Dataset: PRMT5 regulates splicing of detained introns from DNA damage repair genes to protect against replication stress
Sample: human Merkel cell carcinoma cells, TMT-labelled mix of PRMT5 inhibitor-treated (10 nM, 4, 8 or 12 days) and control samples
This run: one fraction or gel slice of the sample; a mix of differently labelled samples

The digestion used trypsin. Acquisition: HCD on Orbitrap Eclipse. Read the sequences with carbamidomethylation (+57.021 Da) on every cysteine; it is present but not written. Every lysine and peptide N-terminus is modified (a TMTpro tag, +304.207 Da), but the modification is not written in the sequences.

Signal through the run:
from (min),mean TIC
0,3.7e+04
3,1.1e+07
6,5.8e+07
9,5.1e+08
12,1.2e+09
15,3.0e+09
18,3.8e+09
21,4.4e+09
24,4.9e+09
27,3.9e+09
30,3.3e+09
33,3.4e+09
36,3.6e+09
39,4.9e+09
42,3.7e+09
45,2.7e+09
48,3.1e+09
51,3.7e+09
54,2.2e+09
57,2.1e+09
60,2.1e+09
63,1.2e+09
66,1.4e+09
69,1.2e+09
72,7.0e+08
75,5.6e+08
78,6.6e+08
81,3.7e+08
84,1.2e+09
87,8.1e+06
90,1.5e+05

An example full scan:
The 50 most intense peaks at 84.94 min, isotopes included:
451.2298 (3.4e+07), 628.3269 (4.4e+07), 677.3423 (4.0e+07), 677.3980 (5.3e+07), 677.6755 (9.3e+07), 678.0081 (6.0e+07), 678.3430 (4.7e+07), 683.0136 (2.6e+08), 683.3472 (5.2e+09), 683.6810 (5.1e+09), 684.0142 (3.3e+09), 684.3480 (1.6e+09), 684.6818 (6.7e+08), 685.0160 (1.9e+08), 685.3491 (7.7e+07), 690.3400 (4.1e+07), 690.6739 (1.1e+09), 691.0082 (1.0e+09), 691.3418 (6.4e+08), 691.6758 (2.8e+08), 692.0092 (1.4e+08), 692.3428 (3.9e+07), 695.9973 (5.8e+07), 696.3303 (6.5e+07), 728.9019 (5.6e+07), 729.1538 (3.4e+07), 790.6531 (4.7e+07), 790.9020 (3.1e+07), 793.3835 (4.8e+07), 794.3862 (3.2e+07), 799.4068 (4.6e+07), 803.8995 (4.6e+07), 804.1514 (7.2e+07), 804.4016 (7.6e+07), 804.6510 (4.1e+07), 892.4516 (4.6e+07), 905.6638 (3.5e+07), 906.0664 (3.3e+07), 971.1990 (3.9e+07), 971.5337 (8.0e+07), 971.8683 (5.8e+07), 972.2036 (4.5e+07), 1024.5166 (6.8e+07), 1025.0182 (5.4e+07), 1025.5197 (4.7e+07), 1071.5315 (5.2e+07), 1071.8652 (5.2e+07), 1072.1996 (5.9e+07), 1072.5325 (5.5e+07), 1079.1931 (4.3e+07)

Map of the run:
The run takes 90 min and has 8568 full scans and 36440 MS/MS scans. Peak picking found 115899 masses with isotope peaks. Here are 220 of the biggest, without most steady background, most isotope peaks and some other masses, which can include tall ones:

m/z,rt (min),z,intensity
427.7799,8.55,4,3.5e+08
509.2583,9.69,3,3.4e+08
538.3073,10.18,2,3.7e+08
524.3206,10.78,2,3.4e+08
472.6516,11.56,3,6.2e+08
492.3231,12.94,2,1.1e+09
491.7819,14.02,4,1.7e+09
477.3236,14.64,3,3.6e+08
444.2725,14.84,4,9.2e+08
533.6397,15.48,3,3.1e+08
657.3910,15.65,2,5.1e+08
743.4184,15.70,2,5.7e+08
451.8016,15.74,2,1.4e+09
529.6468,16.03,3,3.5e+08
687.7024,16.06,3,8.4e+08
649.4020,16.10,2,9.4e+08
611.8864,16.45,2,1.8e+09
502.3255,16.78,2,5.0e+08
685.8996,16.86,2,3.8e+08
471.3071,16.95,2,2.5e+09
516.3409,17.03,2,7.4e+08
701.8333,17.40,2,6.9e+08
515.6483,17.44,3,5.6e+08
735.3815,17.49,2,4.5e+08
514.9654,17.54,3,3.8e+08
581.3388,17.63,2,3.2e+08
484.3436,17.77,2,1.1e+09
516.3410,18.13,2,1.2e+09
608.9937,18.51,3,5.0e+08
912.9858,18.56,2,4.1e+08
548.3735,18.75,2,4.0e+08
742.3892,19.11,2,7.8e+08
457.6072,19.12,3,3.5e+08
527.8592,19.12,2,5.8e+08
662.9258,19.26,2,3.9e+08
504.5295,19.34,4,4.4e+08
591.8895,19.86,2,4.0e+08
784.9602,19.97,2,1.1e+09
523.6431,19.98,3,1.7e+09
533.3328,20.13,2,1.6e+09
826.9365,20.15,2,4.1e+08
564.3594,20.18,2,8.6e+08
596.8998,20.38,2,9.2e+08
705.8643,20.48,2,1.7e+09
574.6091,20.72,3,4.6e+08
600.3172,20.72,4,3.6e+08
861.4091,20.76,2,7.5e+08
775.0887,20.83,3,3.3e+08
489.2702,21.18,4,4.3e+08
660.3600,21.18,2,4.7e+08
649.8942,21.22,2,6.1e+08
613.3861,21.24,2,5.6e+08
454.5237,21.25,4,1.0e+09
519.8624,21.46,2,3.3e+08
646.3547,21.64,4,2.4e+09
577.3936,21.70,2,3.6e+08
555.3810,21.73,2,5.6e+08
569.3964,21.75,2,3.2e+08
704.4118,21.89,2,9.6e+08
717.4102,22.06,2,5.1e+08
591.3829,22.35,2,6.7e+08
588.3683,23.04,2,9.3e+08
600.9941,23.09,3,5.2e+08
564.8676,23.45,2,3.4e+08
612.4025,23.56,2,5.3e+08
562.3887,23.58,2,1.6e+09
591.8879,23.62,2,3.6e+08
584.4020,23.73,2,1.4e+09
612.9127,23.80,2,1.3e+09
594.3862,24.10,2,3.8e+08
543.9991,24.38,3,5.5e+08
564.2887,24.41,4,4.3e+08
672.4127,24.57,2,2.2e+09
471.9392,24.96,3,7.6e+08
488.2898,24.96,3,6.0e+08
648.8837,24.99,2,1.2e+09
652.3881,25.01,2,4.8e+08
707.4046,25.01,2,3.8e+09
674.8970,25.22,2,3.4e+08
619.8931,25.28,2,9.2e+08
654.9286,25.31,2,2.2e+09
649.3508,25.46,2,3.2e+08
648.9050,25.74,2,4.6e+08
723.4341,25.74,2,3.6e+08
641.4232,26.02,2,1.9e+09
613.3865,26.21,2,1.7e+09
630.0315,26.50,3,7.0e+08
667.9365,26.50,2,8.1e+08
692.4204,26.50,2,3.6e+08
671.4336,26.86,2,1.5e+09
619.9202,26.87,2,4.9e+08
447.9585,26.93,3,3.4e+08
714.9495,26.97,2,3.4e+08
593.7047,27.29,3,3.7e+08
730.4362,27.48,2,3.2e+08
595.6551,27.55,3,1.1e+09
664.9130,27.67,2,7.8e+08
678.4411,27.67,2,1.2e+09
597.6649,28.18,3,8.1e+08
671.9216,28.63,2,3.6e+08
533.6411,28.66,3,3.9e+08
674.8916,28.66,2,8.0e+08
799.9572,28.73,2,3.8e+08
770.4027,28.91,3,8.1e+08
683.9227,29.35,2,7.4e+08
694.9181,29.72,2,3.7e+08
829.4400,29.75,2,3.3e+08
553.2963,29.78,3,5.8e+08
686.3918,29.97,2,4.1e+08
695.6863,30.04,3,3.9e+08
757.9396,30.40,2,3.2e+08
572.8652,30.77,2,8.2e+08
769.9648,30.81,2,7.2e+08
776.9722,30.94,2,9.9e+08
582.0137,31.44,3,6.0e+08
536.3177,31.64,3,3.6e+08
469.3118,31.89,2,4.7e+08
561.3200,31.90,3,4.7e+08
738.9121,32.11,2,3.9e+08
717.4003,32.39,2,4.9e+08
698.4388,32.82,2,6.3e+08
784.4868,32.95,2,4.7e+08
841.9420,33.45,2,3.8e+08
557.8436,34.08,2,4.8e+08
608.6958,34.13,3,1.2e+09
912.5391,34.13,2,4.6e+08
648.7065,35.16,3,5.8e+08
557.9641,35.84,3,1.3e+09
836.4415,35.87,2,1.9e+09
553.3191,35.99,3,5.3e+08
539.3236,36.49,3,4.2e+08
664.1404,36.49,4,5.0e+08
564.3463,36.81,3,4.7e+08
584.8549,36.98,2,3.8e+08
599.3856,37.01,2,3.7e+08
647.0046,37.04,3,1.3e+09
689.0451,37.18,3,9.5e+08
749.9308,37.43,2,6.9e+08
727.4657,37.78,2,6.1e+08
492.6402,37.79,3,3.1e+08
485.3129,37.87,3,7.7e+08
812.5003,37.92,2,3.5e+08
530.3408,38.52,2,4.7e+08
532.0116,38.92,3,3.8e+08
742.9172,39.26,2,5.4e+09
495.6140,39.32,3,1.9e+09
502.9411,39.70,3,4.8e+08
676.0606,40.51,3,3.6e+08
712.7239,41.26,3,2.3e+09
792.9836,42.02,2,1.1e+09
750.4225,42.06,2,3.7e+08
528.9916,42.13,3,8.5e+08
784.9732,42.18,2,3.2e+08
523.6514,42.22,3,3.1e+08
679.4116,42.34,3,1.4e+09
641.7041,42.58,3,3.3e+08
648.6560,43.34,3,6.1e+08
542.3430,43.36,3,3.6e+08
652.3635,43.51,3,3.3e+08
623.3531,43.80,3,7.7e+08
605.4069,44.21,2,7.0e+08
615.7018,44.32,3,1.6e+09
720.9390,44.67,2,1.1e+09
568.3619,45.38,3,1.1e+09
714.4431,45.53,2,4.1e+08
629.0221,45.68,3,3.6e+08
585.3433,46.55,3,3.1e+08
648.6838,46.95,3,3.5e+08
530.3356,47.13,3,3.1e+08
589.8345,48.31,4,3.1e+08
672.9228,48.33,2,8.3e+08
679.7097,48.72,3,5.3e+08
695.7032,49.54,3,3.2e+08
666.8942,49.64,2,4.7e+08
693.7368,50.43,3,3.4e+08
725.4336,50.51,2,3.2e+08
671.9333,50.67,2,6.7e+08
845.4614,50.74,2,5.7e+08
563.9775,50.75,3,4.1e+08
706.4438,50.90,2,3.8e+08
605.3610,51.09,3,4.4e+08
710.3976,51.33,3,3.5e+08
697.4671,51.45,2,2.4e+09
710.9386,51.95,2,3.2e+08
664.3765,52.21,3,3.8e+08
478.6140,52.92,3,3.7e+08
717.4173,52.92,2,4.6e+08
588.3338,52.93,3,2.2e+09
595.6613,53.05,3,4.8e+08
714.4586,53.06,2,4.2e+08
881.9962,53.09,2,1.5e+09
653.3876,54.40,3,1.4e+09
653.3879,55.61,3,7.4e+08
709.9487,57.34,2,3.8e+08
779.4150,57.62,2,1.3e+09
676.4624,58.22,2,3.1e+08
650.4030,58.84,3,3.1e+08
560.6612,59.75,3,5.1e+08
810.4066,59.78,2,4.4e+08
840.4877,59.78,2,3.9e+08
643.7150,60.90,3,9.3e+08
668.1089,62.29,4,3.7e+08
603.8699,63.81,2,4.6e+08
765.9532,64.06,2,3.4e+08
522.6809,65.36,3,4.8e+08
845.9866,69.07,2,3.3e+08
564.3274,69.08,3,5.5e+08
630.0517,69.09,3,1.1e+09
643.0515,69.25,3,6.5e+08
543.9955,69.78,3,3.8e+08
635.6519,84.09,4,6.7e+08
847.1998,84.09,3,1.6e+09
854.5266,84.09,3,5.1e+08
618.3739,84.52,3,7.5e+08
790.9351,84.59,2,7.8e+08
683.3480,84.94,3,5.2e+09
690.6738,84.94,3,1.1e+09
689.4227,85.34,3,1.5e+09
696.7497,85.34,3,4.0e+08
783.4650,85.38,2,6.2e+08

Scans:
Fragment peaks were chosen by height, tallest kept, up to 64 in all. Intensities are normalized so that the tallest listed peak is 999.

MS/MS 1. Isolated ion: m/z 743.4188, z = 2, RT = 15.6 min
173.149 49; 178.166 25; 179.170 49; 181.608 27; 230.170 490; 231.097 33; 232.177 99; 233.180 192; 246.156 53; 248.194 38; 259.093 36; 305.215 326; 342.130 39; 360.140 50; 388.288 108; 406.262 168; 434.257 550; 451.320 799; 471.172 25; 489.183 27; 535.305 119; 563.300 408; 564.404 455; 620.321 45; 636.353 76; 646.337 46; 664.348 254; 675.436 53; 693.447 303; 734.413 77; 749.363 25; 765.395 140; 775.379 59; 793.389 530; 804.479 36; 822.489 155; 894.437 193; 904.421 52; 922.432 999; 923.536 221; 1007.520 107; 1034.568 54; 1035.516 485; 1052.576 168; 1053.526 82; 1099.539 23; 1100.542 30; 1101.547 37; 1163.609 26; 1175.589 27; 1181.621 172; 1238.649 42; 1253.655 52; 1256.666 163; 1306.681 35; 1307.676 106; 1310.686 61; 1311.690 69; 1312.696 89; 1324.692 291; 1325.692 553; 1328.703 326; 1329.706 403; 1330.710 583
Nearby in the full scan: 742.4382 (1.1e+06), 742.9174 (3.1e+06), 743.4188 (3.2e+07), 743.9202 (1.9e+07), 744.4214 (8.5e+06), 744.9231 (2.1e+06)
Peak assignments:
internal ET 231.097
internal EE 259.093
intact tag 305.215
internal ETE-H2O 342.130
internal ETE 360.140
a1 406.262
b1 434.257
y1 451.320
internal ETEE 489.183
a2 535.305
b2 563.300
y2 564.404
a3 636.353
b3-H2O 646.337
b3 664.348
y3-H2O 675.436
y3 693.447
prec-H2O++ 734.413
a4 765.395
b4-H2O 775.379
b4 793.389
y4-H2O 804.479
y4 822.489
a5 894.437
b5-H2O 904.421
b5 922.432
y5 923.536
a6 1007.520
y6-H2O 1034.568
b6 1035.516
y6 1052.576
Best candidate: EETEELK (0.99)
Source protein: X-ray repair cross-complementing protein 6 (XRCC6, P12956)

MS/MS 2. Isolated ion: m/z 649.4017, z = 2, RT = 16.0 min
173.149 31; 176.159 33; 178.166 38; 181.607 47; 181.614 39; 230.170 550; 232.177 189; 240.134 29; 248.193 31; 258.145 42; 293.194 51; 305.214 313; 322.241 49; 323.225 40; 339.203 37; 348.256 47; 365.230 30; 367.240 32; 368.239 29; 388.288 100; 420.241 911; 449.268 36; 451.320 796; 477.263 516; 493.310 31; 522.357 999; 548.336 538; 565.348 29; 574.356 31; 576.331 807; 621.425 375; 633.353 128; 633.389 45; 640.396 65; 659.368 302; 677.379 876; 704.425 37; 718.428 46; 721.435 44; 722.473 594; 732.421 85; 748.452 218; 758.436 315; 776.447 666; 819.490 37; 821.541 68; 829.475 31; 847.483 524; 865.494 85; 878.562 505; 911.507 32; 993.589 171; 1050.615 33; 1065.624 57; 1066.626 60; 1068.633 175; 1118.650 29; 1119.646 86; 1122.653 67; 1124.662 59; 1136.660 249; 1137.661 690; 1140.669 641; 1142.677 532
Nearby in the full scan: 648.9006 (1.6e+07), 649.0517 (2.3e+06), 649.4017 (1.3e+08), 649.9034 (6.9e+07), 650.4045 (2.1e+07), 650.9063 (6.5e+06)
Peak assignments:
internal GVT-H2O 240.134
internal GVT 258.145
intact tag 305.214
b1 420.241
a2 449.268
y1 451.320
b2 477.263
y2 522.357
a3 548.336
b3 576.331
y3 621.425
prec-H2O++ 640.396
b4-H2O 659.368
b4 677.379
y4 722.473
a5 748.452
b5-H2O 758.436
b5 776.447
a6 819.490
y5 821.541
b6-H2O 829.475
b6 847.483
y6 878.562
Best candidate: DGVTVAK (0.99)
Source protein: 60 kDa heat shock protein, mitochondrial (HSPD1, P10809)

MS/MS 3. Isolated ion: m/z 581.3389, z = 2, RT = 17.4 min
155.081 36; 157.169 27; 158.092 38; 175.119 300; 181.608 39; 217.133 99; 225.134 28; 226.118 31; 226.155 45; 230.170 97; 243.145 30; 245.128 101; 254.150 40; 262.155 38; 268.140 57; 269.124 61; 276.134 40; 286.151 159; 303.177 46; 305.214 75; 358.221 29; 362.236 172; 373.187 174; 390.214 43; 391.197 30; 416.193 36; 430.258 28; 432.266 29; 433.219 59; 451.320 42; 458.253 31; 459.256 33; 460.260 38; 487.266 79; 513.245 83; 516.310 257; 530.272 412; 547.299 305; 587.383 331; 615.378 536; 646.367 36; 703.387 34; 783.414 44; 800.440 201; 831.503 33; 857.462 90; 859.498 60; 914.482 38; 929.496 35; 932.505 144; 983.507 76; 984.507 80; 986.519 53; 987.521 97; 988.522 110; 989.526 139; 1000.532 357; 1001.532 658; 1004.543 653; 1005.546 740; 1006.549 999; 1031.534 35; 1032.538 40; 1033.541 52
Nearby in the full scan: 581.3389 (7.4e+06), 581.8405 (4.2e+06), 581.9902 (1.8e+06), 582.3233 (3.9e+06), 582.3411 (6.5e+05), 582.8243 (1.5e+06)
Peak assignments:
y1-NH3 158.092
y1 175.119
internal PGV 254.150
y2-NH3 286.151
y2 303.177
intact tag 305.214
b1 362.236
internal PFQ 373.187
y3-NH3 433.219
b3 516.310
y4-NH3 530.272
y4 547.299
a4 587.383
b4 615.378
y5 646.367
y6 703.387
y7-NH3 783.414
y7 800.440
a6 831.503
b6 859.498
Best candidate: GPGVPFQR (0.99)
Source protein: Galectin-7 (LGALS7, P47929)

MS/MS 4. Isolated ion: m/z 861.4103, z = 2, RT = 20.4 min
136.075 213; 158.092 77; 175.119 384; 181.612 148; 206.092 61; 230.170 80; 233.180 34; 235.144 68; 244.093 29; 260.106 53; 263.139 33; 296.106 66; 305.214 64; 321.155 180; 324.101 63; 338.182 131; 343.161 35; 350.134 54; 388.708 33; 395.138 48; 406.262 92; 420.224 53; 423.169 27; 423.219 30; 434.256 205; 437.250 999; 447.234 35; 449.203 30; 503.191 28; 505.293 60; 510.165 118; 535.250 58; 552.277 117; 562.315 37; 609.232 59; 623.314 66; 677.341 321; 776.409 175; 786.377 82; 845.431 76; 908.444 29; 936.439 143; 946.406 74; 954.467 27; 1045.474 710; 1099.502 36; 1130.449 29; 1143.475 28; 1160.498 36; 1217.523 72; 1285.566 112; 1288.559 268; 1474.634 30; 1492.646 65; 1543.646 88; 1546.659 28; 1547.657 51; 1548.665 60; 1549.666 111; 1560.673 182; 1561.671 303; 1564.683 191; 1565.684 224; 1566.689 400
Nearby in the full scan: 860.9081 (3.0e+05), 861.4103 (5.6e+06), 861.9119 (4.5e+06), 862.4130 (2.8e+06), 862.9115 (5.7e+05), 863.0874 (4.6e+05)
Peak assignments:
imm Y 136.075
y1-NH3 158.092
y1 175.119
internal VY-CO 235.144
internal AGD 244.093
internal VC 260.106
internal VY 263.139
internal CY-CO 296.106
intact tag 305.214
y2-NH3 321.155
internal CY 324.101
y2 338.182
internal AGDV 343.161
internal YAD 350.134
internal CYA 395.138
a1 406.262
y3-NH3 420.224
internal VCY 423.169
b1 434.256
y3 437.250
internal YADV 449.203
b2 505.293
internal CYAD 510.165
y4-NH3 535.250
y4 552.277
b3 562.315
y5 623.314
b4 677.341
b5 776.409
y6 786.377
a6 908.444
b6 936.439
y7 946.406
y8 1045.474
b7 1099.502
y9-NH3 1143.475
y9 1160.498
y10 1217.523
b9 1285.566
y11 1288.559
Best candidate: EAGDVCYADVYR (0.99)
Source protein: Serine/arginine-rich splicing factor 1 (SRSF1, Q07955)

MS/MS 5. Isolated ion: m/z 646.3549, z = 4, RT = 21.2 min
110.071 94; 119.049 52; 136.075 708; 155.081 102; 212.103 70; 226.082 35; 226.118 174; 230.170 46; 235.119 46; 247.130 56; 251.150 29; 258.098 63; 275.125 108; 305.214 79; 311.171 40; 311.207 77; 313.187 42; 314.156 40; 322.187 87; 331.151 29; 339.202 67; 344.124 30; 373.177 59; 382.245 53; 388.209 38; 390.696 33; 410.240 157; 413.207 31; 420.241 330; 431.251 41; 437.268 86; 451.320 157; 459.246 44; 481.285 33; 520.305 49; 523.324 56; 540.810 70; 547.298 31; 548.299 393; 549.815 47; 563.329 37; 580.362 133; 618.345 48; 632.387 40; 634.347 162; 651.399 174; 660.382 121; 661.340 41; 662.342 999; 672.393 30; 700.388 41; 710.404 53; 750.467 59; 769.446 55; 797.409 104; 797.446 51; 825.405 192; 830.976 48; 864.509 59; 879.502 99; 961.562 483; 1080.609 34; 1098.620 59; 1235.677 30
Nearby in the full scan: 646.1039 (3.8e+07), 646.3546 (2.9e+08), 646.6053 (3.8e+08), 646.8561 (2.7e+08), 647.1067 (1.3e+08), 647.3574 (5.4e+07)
Peak assignments:
imm H 110.071
imm Y 136.075
internal PG 155.081
internal PN 212.103
internal PGA 226.118
internal HP 235.119
internal HH-CO 247.130
internal IH 251.150
internal HH 275.125
intact tag 305.214
internal PNV 311.171
internal GAIA 313.187
internal AIH 322.187
internal PGAI 339.202
internal IHH 388.209
internal PGAIA 410.240
b1 420.241
y1 451.320
internal AIHH 459.246
y6++ 481.285
a2 520.305
internal PGAIAI 523.324
y7-H2O++ 540.810
b2 548.299
y7++ 549.815
y2-NH3 563.329
y2 580.362
y8++ 618.345
a3 634.347
y3 651.399
b3 662.342
y10++ 710.404
y4 750.467
a4 797.409
b4 825.405
y13++ 830.976
y5 864.509
y14++ 879.502
y6 961.562
y7-H2O 1080.609
y7 1098.620
y8 1235.677
Best candidate: DQNYPGAIAIHHPNVAEK (0.99)
Source protein: Protease 1 (P15636, Achromobacter lyticus), a common contaminant

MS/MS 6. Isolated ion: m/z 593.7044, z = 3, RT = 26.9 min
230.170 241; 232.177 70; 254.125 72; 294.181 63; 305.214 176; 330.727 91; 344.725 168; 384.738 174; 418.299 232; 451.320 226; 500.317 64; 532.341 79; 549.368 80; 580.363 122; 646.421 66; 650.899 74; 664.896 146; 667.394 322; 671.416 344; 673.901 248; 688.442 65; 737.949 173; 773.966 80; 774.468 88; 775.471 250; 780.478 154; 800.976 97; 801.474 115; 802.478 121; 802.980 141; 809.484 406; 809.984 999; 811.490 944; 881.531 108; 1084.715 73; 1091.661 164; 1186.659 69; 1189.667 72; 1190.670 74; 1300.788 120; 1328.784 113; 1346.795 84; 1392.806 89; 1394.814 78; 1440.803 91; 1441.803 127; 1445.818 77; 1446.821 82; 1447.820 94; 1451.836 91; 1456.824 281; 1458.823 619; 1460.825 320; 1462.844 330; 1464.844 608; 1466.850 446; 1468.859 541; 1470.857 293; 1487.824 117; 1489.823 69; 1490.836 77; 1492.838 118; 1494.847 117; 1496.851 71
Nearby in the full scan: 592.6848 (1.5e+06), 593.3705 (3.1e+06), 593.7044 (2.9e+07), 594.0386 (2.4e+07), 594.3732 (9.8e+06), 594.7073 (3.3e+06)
Peak assignments:
intact tag 305.214
b3++ 344.725
b4-NH3++ 384.738
b1 418.299
y1 451.320
b6++ 500.317
b2 532.341
y2 580.363
b9++ 664.896
y3 667.394
b3-NH3 671.416
b3 688.442
y4 780.478
y5 881.531
y7 1091.661
a9 1300.788
b9 1328.784
Best candidate: LNRPLTLSEK (0.99)
Source protein: Aconitate hydratase, mitochondrial (ACO2, Q99798)

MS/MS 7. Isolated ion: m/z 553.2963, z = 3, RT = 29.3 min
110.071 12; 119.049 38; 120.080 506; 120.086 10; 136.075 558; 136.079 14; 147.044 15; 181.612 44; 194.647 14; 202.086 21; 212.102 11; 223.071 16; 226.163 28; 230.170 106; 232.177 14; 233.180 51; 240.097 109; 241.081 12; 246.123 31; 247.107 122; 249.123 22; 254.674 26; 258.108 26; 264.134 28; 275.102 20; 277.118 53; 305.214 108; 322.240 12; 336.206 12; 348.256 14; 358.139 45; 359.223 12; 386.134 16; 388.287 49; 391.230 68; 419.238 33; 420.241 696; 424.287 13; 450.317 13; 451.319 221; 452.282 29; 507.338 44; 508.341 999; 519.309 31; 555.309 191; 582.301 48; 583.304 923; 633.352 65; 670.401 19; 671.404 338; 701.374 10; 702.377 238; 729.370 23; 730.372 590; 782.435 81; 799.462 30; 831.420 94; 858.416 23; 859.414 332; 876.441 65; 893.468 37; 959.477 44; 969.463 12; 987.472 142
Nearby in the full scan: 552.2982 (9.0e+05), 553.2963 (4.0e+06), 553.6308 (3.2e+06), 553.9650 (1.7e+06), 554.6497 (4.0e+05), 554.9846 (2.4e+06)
Peak assignments:
imm F 120.080
imm Y 136.075
y1++ 226.163
internal EQ-H2O 240.097
internal FE-CO 249.123
y2++ 254.674
internal EQ 258.108
internal FE 277.118
intact tag 305.214
y3++ 336.206
b1 420.241
y1 451.319
y2 508.341
a2 555.309
b2 583.304
y3 671.404
a3 702.377
b3 730.372
y4-NH3 782.435
y4 799.462
a4 831.420
b4 859.414
a5 959.477
b5-H2O 969.463
b5 987.472
Best candidate: DYFEQYGK (0.99)
Source protein: Heterogeneous nuclear ribonucleoprotein A1 (HNRNPA1, P09651) (or a close relative)

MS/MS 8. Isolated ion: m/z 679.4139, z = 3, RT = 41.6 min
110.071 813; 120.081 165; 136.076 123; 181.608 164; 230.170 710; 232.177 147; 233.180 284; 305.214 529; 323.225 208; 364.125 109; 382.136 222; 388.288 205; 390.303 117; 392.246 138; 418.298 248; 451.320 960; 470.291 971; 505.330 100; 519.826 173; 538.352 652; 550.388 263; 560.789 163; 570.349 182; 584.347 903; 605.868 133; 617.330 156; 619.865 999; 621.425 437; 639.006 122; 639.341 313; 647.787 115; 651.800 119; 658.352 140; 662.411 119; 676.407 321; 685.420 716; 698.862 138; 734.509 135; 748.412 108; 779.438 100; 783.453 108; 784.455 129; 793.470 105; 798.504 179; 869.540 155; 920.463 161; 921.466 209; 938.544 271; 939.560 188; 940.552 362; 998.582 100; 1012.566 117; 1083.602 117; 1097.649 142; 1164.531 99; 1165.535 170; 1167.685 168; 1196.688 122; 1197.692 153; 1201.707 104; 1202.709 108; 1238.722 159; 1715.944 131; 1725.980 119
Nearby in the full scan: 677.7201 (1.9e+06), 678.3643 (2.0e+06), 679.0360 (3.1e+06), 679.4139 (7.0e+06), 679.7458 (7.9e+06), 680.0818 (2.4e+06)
Peak assignments:
imm F 120.081
intact tag 305.214
y1 451.320
b3++ 470.291
b4++ 519.826
y2 538.352
b5++ 584.347
b6++ 619.865
b7++ 676.407
y3 685.420
b9-H2O++ 784.455
y4 798.504
y5 869.540
y6 998.582
y7 1097.649
b5 1167.685
b6 1238.722
Best candidate: KSDVEAIFSK (0.98)
Source protein: Heterogeneous nuclear ribonucleoproteins C1/C2 (HNRNPC, P07910) (or a close relative)

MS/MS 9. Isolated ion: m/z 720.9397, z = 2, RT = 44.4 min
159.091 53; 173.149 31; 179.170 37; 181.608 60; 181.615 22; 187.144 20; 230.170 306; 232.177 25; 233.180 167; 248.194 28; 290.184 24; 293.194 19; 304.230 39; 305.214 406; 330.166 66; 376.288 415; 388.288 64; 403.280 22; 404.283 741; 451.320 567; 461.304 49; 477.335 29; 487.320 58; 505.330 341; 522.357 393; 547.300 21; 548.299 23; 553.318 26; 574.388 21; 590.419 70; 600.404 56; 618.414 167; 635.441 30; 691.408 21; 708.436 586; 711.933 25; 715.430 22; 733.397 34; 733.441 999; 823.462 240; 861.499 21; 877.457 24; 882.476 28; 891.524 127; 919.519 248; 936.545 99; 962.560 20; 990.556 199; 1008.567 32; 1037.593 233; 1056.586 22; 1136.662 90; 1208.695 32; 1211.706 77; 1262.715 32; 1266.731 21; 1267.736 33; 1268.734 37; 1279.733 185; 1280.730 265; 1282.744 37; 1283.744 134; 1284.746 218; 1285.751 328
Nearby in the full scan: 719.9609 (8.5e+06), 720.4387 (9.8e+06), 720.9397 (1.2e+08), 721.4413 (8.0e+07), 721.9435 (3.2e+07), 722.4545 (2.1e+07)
Peak assignments:
imm W 159.091
intact tag 305.214
internal TLD 330.166
a1 376.288
b1 404.283
y1 451.320
a2 477.335
b2-H2O 487.320
b2 505.330
y2 522.357
a3 590.419
b3-H2O 600.404
b3 618.414
y3-NH3 691.408
y3 708.436
prec-H2O++ 711.933
b4-H2O 715.430
b4 733.441
y4 823.462
a5 891.524
b5 919.519
y5 936.545
a6 962.560
b6 990.556
y6 1037.593
Best candidate: VTLDWAK (0.99)
Source protein: Nucleolin (NCL, P19338)

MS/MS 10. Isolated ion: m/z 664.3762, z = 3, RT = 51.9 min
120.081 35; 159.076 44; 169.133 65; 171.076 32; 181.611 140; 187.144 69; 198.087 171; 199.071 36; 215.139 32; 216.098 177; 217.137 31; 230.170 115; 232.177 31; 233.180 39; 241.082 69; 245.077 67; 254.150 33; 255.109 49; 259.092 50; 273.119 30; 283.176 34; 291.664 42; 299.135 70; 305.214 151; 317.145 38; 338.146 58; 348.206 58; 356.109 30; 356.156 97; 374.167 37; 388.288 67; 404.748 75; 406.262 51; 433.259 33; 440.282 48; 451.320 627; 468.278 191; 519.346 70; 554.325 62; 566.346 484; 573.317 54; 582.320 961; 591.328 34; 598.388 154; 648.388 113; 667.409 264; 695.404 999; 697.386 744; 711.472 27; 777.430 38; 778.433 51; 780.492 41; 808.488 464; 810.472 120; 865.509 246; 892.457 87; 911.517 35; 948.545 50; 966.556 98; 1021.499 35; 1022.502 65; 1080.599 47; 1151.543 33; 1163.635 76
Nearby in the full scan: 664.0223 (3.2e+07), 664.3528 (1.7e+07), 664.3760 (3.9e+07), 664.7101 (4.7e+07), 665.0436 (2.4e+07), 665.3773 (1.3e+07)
Peak assignments:
internal GT 159.076
internal TI-CO 187.144
internal TN-H2O 198.087
internal TI 215.139
internal TN 216.098
internal GTN-H2O 255.109
internal GTN 273.119
internal TNT-H2O 299.135
intact tag 305.214
internal TNT 317.145
internal GTNT 374.167
a1 440.282
y1 451.320
b1 468.278
a2 554.325
y2 566.346
b2 582.320
a3 667.409
b3 695.404
y3 697.386
a4 780.492
b4 808.488
y4 810.472
b5 865.509
y5 911.517
b6-H2O 948.545
b6 966.556
b7 1080.599
b8-H2O 1163.635
Best candidate: YNILGTNTIMDK (0.99)
Source protein: Heterogeneous nuclear ribonucleoprotein U (HNRNPU, Q00839)
Likely co-fragmented peptide: TLEEDEEELFK [z=3] - b2 519.346, y2 598.388, b3 648.388, y3 711.472, b4 777.430, b5 892.457, b6 1021.499

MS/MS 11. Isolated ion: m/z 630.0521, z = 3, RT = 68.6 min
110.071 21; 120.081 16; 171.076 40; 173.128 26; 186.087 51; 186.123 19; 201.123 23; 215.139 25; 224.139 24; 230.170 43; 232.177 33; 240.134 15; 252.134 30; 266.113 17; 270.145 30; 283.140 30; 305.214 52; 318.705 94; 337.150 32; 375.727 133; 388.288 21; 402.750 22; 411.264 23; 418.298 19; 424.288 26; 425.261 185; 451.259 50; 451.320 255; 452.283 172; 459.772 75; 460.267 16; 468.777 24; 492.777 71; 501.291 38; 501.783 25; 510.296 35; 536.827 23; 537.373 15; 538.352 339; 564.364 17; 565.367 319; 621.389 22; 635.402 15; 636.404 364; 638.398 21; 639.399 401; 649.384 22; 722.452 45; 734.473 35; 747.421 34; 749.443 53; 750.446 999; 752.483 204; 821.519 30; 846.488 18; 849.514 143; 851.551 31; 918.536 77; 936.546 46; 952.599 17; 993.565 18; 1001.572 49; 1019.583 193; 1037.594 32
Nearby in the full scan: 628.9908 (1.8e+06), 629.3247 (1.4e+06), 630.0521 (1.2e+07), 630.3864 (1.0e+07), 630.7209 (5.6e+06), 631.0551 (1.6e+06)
Peak assignments:
imm F 120.081
internal TV-CO 173.128
internal AN 186.087
internal TV 201.123
internal LT 215.139
intact tag 305.214
a1 424.288
y1 451.320
b1 452.283
a2 537.373
y2 538.352
b2 565.367
y3-H2O 621.389
b3 636.404
y3 639.399
a4 722.452
y4-H2O 734.473
b4 750.446
y4 752.483
a5 821.519
b5 849.514
y5 851.551
b6-H2O 918.536
b6 936.546
y6 952.599
b7-H2O 1019.583
b7 1037.594
Best candidate: FLANVSTVLTSK (0.99)
Source protein: Hemoglobin subunit alpha (HBA, P01966, Bos taurus) (or a close relative), a common contaminant

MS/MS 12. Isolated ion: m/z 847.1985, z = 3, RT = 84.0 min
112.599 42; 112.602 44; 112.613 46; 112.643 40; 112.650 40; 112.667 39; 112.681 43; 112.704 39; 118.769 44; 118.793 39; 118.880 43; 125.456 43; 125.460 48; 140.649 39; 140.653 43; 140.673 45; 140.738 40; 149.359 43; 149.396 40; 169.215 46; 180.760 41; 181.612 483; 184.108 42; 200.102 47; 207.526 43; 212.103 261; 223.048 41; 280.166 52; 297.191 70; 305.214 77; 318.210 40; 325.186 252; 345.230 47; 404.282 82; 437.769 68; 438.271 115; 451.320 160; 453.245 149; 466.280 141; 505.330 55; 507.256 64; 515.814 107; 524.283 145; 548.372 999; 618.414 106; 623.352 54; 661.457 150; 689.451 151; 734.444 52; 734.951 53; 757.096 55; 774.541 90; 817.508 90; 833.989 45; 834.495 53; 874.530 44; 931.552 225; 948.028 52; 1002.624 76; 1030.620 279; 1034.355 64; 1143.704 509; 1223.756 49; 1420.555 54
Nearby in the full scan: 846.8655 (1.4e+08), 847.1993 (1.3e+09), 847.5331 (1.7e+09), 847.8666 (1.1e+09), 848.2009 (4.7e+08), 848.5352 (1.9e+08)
Peak assignments:
internal PN-CO 184.108
internal AQ 200.102
internal PN 212.103
intact tag 305.214
internal LPN 325.186
b1 404.282
internal LPNI 438.271
y1 451.320
internal PNIQ 453.245
b2 505.330
internal PNIQA 524.283
y2 548.372
b3 618.414
internal PNIQAV 623.352
y3 661.457
b4 689.451
y4 774.541
b5 817.508
b6 874.530
b7 931.552
a8 1002.624
b8 1030.620
b9 1143.704
Best candidate: VTIAQGGVLPNIQAVLLPK (0.99)
Source protein: Histone H2AX (H2AX, P16104) (or a close relative)

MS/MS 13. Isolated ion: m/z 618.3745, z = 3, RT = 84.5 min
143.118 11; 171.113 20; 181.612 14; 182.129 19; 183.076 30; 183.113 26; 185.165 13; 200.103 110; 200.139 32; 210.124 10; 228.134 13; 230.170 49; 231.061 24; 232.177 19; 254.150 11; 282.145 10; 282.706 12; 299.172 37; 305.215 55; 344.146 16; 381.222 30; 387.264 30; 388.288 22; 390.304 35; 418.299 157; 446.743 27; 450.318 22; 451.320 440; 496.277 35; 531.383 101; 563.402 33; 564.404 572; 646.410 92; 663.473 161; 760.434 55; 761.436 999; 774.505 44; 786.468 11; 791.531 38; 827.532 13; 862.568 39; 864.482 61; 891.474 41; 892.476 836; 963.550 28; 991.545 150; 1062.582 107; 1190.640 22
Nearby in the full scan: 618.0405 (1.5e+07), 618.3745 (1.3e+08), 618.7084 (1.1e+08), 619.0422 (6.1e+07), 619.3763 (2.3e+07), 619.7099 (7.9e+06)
Peak assignments:
internal VA-CO 143.118
internal VA 171.113
internal AQ 200.103
internal QV-CO 200.139
internal QV 228.134
internal DD 231.061
y2++ 282.706
internal VAQ 299.172
intact tag 305.215
internal IDD 344.146
a1 390.304
b1 418.299
y1 451.320
b2 531.383
y2 564.404
b3 646.410
y3 663.473
b4 761.436
y4-NH3 774.505
y4 791.531
y5 862.568
a5 864.482
b5 892.476
a6 963.550
b6 991.545
b7 1062.582
b8 1190.640
Best candidate: LIDDMVAQVLK (0.99)
Source protein: Isocitrate dehydrogenase [NADP], mitochondrial (IDH2, P48735)

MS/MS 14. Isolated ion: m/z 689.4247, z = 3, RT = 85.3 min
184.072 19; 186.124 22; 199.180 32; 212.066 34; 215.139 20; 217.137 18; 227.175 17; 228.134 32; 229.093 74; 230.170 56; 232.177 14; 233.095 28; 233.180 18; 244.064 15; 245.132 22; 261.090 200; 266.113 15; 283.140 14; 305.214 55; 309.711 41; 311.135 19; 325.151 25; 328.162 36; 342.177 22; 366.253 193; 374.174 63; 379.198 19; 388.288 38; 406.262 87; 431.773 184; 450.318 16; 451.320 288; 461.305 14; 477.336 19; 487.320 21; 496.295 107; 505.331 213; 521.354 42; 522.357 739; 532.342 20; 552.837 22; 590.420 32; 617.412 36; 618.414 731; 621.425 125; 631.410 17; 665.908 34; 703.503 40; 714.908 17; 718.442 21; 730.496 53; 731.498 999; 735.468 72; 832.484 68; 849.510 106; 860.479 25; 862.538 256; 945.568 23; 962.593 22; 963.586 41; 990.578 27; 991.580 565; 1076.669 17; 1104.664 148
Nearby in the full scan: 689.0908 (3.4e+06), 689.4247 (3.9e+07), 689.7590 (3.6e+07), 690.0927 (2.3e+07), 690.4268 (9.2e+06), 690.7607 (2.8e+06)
Peak assignments:
internal LI-CO 199.180
internal IM-CO 217.137
internal LI 227.175
internal IN 228.134
internal NN 229.093
internal ME-CO 233.095
internal IM 245.132
internal ME 261.090
intact tag 305.214
internal NNV 328.162
internal INN 342.177
internal IME 374.174
b1 406.262
y1 451.320
a2 477.336
b2-H2O 487.320
b2 505.331
y2 522.357
a3 590.420
b3 618.414
y3 621.425
a4 703.503
y4-NH3 718.442
b4 731.498
y4 735.468
y5-NH3 832.484
y5 849.510
b5 862.538
y6-NH3 945.568
y6 962.593
a6 963.586
b6 991.580
a7 1076.669
b7 1104.664
Best candidate: TVLIMELINNVAK (0.99)
Source protein: ATP synthase F(1) complex subunit beta, mitochondrial (ATP5F1B, P06576)

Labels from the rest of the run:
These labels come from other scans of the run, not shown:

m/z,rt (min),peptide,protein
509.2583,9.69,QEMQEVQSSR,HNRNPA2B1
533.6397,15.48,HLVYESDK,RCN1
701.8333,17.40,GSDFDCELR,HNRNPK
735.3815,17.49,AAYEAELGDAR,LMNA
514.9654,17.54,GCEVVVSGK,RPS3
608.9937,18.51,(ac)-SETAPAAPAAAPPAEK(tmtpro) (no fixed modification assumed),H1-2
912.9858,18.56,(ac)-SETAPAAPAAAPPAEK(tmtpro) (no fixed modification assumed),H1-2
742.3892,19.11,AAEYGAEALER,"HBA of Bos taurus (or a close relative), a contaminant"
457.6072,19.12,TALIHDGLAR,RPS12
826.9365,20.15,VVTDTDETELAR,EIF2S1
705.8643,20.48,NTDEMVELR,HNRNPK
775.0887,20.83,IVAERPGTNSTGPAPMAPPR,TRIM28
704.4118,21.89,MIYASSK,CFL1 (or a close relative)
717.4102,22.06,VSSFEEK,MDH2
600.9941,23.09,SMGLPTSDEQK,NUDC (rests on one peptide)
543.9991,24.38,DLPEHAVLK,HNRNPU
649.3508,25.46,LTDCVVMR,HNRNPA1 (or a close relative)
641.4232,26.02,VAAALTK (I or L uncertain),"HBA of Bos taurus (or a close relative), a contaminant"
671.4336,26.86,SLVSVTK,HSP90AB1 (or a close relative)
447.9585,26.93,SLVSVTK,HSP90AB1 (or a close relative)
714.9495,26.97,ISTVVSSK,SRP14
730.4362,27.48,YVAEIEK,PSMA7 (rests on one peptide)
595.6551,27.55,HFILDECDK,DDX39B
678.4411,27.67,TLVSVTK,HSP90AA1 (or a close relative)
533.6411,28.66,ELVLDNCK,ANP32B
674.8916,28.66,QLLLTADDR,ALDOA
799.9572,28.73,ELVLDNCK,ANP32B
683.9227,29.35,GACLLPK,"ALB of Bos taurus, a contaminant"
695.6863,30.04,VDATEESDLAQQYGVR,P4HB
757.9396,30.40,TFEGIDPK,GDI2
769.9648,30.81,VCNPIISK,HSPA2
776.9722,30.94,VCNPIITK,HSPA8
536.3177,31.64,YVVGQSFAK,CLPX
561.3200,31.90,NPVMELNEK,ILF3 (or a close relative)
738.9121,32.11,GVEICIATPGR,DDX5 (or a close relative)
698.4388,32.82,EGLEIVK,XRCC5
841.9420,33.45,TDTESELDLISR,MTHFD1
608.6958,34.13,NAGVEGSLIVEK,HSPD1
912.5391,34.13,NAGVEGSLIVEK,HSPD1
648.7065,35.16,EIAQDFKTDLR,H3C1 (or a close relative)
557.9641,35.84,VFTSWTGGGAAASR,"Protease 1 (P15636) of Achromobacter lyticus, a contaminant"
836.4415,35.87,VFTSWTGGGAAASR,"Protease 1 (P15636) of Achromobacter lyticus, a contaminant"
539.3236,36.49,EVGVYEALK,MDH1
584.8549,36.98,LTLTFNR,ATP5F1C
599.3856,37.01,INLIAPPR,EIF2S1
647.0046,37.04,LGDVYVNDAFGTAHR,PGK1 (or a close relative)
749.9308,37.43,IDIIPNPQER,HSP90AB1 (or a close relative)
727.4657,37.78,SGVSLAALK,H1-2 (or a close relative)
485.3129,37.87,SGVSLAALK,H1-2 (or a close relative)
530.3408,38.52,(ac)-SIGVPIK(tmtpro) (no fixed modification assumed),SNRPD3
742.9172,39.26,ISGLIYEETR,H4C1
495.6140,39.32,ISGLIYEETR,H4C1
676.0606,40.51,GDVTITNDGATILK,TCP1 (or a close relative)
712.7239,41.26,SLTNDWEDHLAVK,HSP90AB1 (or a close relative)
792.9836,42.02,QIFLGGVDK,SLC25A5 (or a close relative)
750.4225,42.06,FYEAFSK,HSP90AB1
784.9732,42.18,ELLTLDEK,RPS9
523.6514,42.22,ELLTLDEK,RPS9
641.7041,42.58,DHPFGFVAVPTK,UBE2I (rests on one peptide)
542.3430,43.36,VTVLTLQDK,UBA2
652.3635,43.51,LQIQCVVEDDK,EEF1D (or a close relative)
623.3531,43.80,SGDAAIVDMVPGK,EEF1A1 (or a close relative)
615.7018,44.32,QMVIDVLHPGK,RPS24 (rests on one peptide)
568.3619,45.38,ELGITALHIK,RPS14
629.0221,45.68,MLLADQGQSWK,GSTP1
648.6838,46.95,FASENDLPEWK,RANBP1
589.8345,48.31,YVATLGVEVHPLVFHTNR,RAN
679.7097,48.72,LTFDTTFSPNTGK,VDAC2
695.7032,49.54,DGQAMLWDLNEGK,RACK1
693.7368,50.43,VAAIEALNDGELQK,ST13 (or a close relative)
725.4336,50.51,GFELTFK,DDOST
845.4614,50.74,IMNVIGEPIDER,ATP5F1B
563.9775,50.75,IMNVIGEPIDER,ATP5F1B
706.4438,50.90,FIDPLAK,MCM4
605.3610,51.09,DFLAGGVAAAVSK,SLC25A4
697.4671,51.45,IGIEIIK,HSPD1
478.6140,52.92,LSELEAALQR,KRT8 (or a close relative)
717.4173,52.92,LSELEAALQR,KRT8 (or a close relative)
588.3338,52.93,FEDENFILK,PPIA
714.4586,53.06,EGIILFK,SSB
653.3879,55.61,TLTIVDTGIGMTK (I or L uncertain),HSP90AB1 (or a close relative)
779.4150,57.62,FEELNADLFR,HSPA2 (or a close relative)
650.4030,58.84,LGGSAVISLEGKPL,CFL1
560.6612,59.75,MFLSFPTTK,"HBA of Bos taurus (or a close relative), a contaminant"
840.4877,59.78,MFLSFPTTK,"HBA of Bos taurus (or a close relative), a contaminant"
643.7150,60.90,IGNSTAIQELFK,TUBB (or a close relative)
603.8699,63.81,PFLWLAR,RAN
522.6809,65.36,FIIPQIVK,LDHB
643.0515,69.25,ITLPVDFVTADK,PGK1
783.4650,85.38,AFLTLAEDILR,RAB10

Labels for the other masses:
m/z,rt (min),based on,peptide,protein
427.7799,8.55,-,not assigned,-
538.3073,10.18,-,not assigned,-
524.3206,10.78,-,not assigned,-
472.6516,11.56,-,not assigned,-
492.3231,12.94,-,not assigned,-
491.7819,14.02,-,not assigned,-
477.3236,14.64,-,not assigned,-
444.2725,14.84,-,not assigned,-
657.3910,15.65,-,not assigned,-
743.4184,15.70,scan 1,EETEELK,XRCC6
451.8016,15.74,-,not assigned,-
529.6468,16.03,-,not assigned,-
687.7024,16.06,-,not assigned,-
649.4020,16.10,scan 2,DGVTVAK,HSPD1
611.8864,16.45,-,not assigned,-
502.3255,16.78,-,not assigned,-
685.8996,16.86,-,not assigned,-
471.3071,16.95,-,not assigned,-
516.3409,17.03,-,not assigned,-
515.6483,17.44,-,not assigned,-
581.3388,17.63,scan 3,GPGVPFQR,LGALS7
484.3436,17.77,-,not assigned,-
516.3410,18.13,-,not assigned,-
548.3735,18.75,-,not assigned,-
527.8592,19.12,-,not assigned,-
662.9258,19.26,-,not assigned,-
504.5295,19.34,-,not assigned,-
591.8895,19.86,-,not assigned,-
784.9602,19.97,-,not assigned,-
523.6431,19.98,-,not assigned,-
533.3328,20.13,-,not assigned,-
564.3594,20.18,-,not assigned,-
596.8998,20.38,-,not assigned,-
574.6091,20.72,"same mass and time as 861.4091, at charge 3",EAGDVCYADVYR,SRSF1
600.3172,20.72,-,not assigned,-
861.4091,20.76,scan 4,EAGDVCYADVYR,SRSF1
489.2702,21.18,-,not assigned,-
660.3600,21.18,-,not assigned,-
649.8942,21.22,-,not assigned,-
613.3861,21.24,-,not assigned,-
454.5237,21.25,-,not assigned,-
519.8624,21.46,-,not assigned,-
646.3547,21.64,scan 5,DQNYPGAIAIHHPNVAEK,"Protease 1 (P15636) of Achromobacter lyticus, a contaminant"
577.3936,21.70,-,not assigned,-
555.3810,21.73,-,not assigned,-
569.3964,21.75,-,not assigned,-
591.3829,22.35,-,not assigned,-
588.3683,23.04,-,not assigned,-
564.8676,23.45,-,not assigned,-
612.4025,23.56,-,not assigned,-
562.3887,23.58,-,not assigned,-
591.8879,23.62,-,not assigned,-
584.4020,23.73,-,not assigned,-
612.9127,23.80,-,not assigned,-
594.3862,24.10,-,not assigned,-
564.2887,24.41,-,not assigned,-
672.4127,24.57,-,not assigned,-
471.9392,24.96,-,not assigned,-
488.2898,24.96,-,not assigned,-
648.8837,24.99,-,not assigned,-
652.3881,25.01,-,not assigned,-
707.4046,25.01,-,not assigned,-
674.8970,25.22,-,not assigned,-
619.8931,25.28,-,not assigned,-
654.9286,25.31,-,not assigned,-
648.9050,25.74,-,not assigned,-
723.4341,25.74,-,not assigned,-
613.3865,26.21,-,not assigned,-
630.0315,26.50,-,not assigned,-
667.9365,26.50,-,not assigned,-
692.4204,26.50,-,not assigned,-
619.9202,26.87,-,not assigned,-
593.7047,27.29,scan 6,LNRPLTLSEK,ACO2
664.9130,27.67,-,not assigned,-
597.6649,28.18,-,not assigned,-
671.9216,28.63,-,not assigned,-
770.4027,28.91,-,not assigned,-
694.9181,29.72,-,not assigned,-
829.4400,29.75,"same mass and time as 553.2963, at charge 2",DYFEQYGK,HNRNPA1 (or a close relative)
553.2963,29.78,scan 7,DYFEQYGK,HNRNPA1 (or a close relative)
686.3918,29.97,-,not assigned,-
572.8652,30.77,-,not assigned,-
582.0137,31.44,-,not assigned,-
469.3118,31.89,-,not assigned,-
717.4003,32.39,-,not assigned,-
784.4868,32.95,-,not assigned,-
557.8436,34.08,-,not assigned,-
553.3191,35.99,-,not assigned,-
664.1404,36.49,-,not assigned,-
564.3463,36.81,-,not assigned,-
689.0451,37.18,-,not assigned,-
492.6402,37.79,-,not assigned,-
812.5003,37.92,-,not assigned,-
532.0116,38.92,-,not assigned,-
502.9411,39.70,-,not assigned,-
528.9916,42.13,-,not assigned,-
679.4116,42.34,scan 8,KSDVEAIFSK,HNRNPC (or a close relative)
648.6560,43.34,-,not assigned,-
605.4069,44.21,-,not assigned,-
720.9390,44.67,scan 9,VTLDWAK,NCL
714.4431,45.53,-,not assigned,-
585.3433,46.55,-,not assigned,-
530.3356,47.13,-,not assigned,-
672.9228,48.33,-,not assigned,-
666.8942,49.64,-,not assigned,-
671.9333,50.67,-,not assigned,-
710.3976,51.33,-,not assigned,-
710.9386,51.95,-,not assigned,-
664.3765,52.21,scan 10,YNILGTNTIMDK,HNRNPU
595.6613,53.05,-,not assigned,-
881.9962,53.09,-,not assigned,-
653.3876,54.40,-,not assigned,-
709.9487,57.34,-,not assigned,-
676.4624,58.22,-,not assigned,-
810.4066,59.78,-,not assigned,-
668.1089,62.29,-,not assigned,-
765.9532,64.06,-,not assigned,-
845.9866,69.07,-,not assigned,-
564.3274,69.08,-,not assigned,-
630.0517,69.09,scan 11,FLANVSTVLTSK,"HBA of Bos taurus (or a close relative), a contaminant"
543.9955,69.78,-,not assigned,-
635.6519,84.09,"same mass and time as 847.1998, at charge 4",VTIAQGGVLPNIQAVLLPK,H2AX (or a close relative)
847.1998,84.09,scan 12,VTIAQGGVLPNIQAVLLPK,H2AX (or a close relative)
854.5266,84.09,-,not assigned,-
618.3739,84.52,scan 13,LIDDMVAQVLK,IDH2
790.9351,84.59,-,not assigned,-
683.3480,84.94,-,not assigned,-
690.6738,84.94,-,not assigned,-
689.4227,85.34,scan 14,TVLIMELINNVAK,ATP5F1B
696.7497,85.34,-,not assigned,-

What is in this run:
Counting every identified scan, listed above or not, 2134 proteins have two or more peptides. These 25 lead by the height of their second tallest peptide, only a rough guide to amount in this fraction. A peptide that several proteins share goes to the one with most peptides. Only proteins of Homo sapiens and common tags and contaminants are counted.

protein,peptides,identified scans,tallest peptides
"Heat shock protein HSP 90-beta (HSP90AB1, P08238)",17,31,2.3e+09 1.5e+09 7.4e+08
"Protease 1 (P15636, Achromobacter lyticus), a common contaminant",5,13,2.4e+09 1.3e+09 8.6e+06
"60 kDa heat shock protein, mitochondrial (HSPD1, P10809)",18,45,2.4e+09 1.2e+09 9.4e+08
"Hemoglobin subunit alpha (HBA, P01966, Bos taurus), a common contaminant",10,18,1.9e+09 1.1e+09 7.8e+08
"Tubulin beta chain (TUBB, P07437)",22,29,9.3e+08 8.9e+08 1.0e+08
"Heat shock-related 70 kDa protein 2 (HSPA2, P54652)",13,16,1.3e+09 7.2e+08 1.5e+08
"Heterogeneous nuclear ribonucleoprotein K (HNRNPK, P61978)",6,8,1.7e+09 6.9e+08 7.4e+06
"Phosphoglycerate kinase 1 (PGK1, P00558)",6,11,1.3e+09 6.5e+08 4.7e+07
"Isocitrate dehydrogenase [NADP], mitochondrial (IDH2, P48735)",9,13,7.5e+08 5.8e+08 8.4e+07
"ATP synthase F(1) complex subunit beta, mitochondrial (ATP5F1B, P06576)",10,18,1.5e+09 5.7e+08 2.6e+07
"Histone H1.2 (H1-2, P16403)",2,2,7.7e+08 5.0e+08
"GTP-binding nuclear protein Ran (RAN, P62826)",9,13,5.8e+08 4.6e+08 3.1e+08
"Heterogeneous nuclear ribonucleoprotein U (HNRNPU, Q00839)",12,17,5.5e+08 3.8e+08 1.1e+08
"Eukaryotic translation initiation factor 2 subunit 1 (EIF2S1, P05198)",5,8,4.1e+08 3.7e+08 8.5e+07
"Heterogeneous nuclear ribonucleoprotein A1 (HNRNPA1, P09651) (or a close relative)",7,12,5.8e+08 3.2e+08 2.7e+08
"Cofilin-1 (CFL1, P23528)",7,11,9.6e+08 3.1e+08 5.6e+07
"Transcription intermediary factor 1-beta (TRIM28, Q13263)",10,19,3.6e+08 2.8e+08 2.0e+08
"Nucleolin (NCL, P19338)",9,10,1.1e+09 2.8e+08 1.3e+08
"DNA replication licensing factor MCM4 (MCM4, P33991)",8,10,3.8e+08 2.7e+08 1.2e+08
"L-lactate dehydrogenase B chain (LDHB, P07195)",5,6,4.8e+08 2.7e+08 6.4e+07
"Probable ATP-dependent RNA helicase DDX5 (DDX5, P17844)",8,9,3.9e+08 2.6e+08 8.8e+07
"Protein disulfide-isomerase (P4HB, P07237)",5,8,3.9e+08 2.6e+08 2.1e+08
"Endoplasmin (HSP90B1, P14625)",8,11,3.0e+08 2.5e+08 1.9e+08
"Stress-induced-phosphoprotein 1 (STIP1, P31948)",7,7,3.1e+08 2.5e+08 1.4e+08
"Aspartate aminotransferase, mitochondrial (GOT2, P00505)",5,6,2.5e+08 2.2e+08 1.1e+08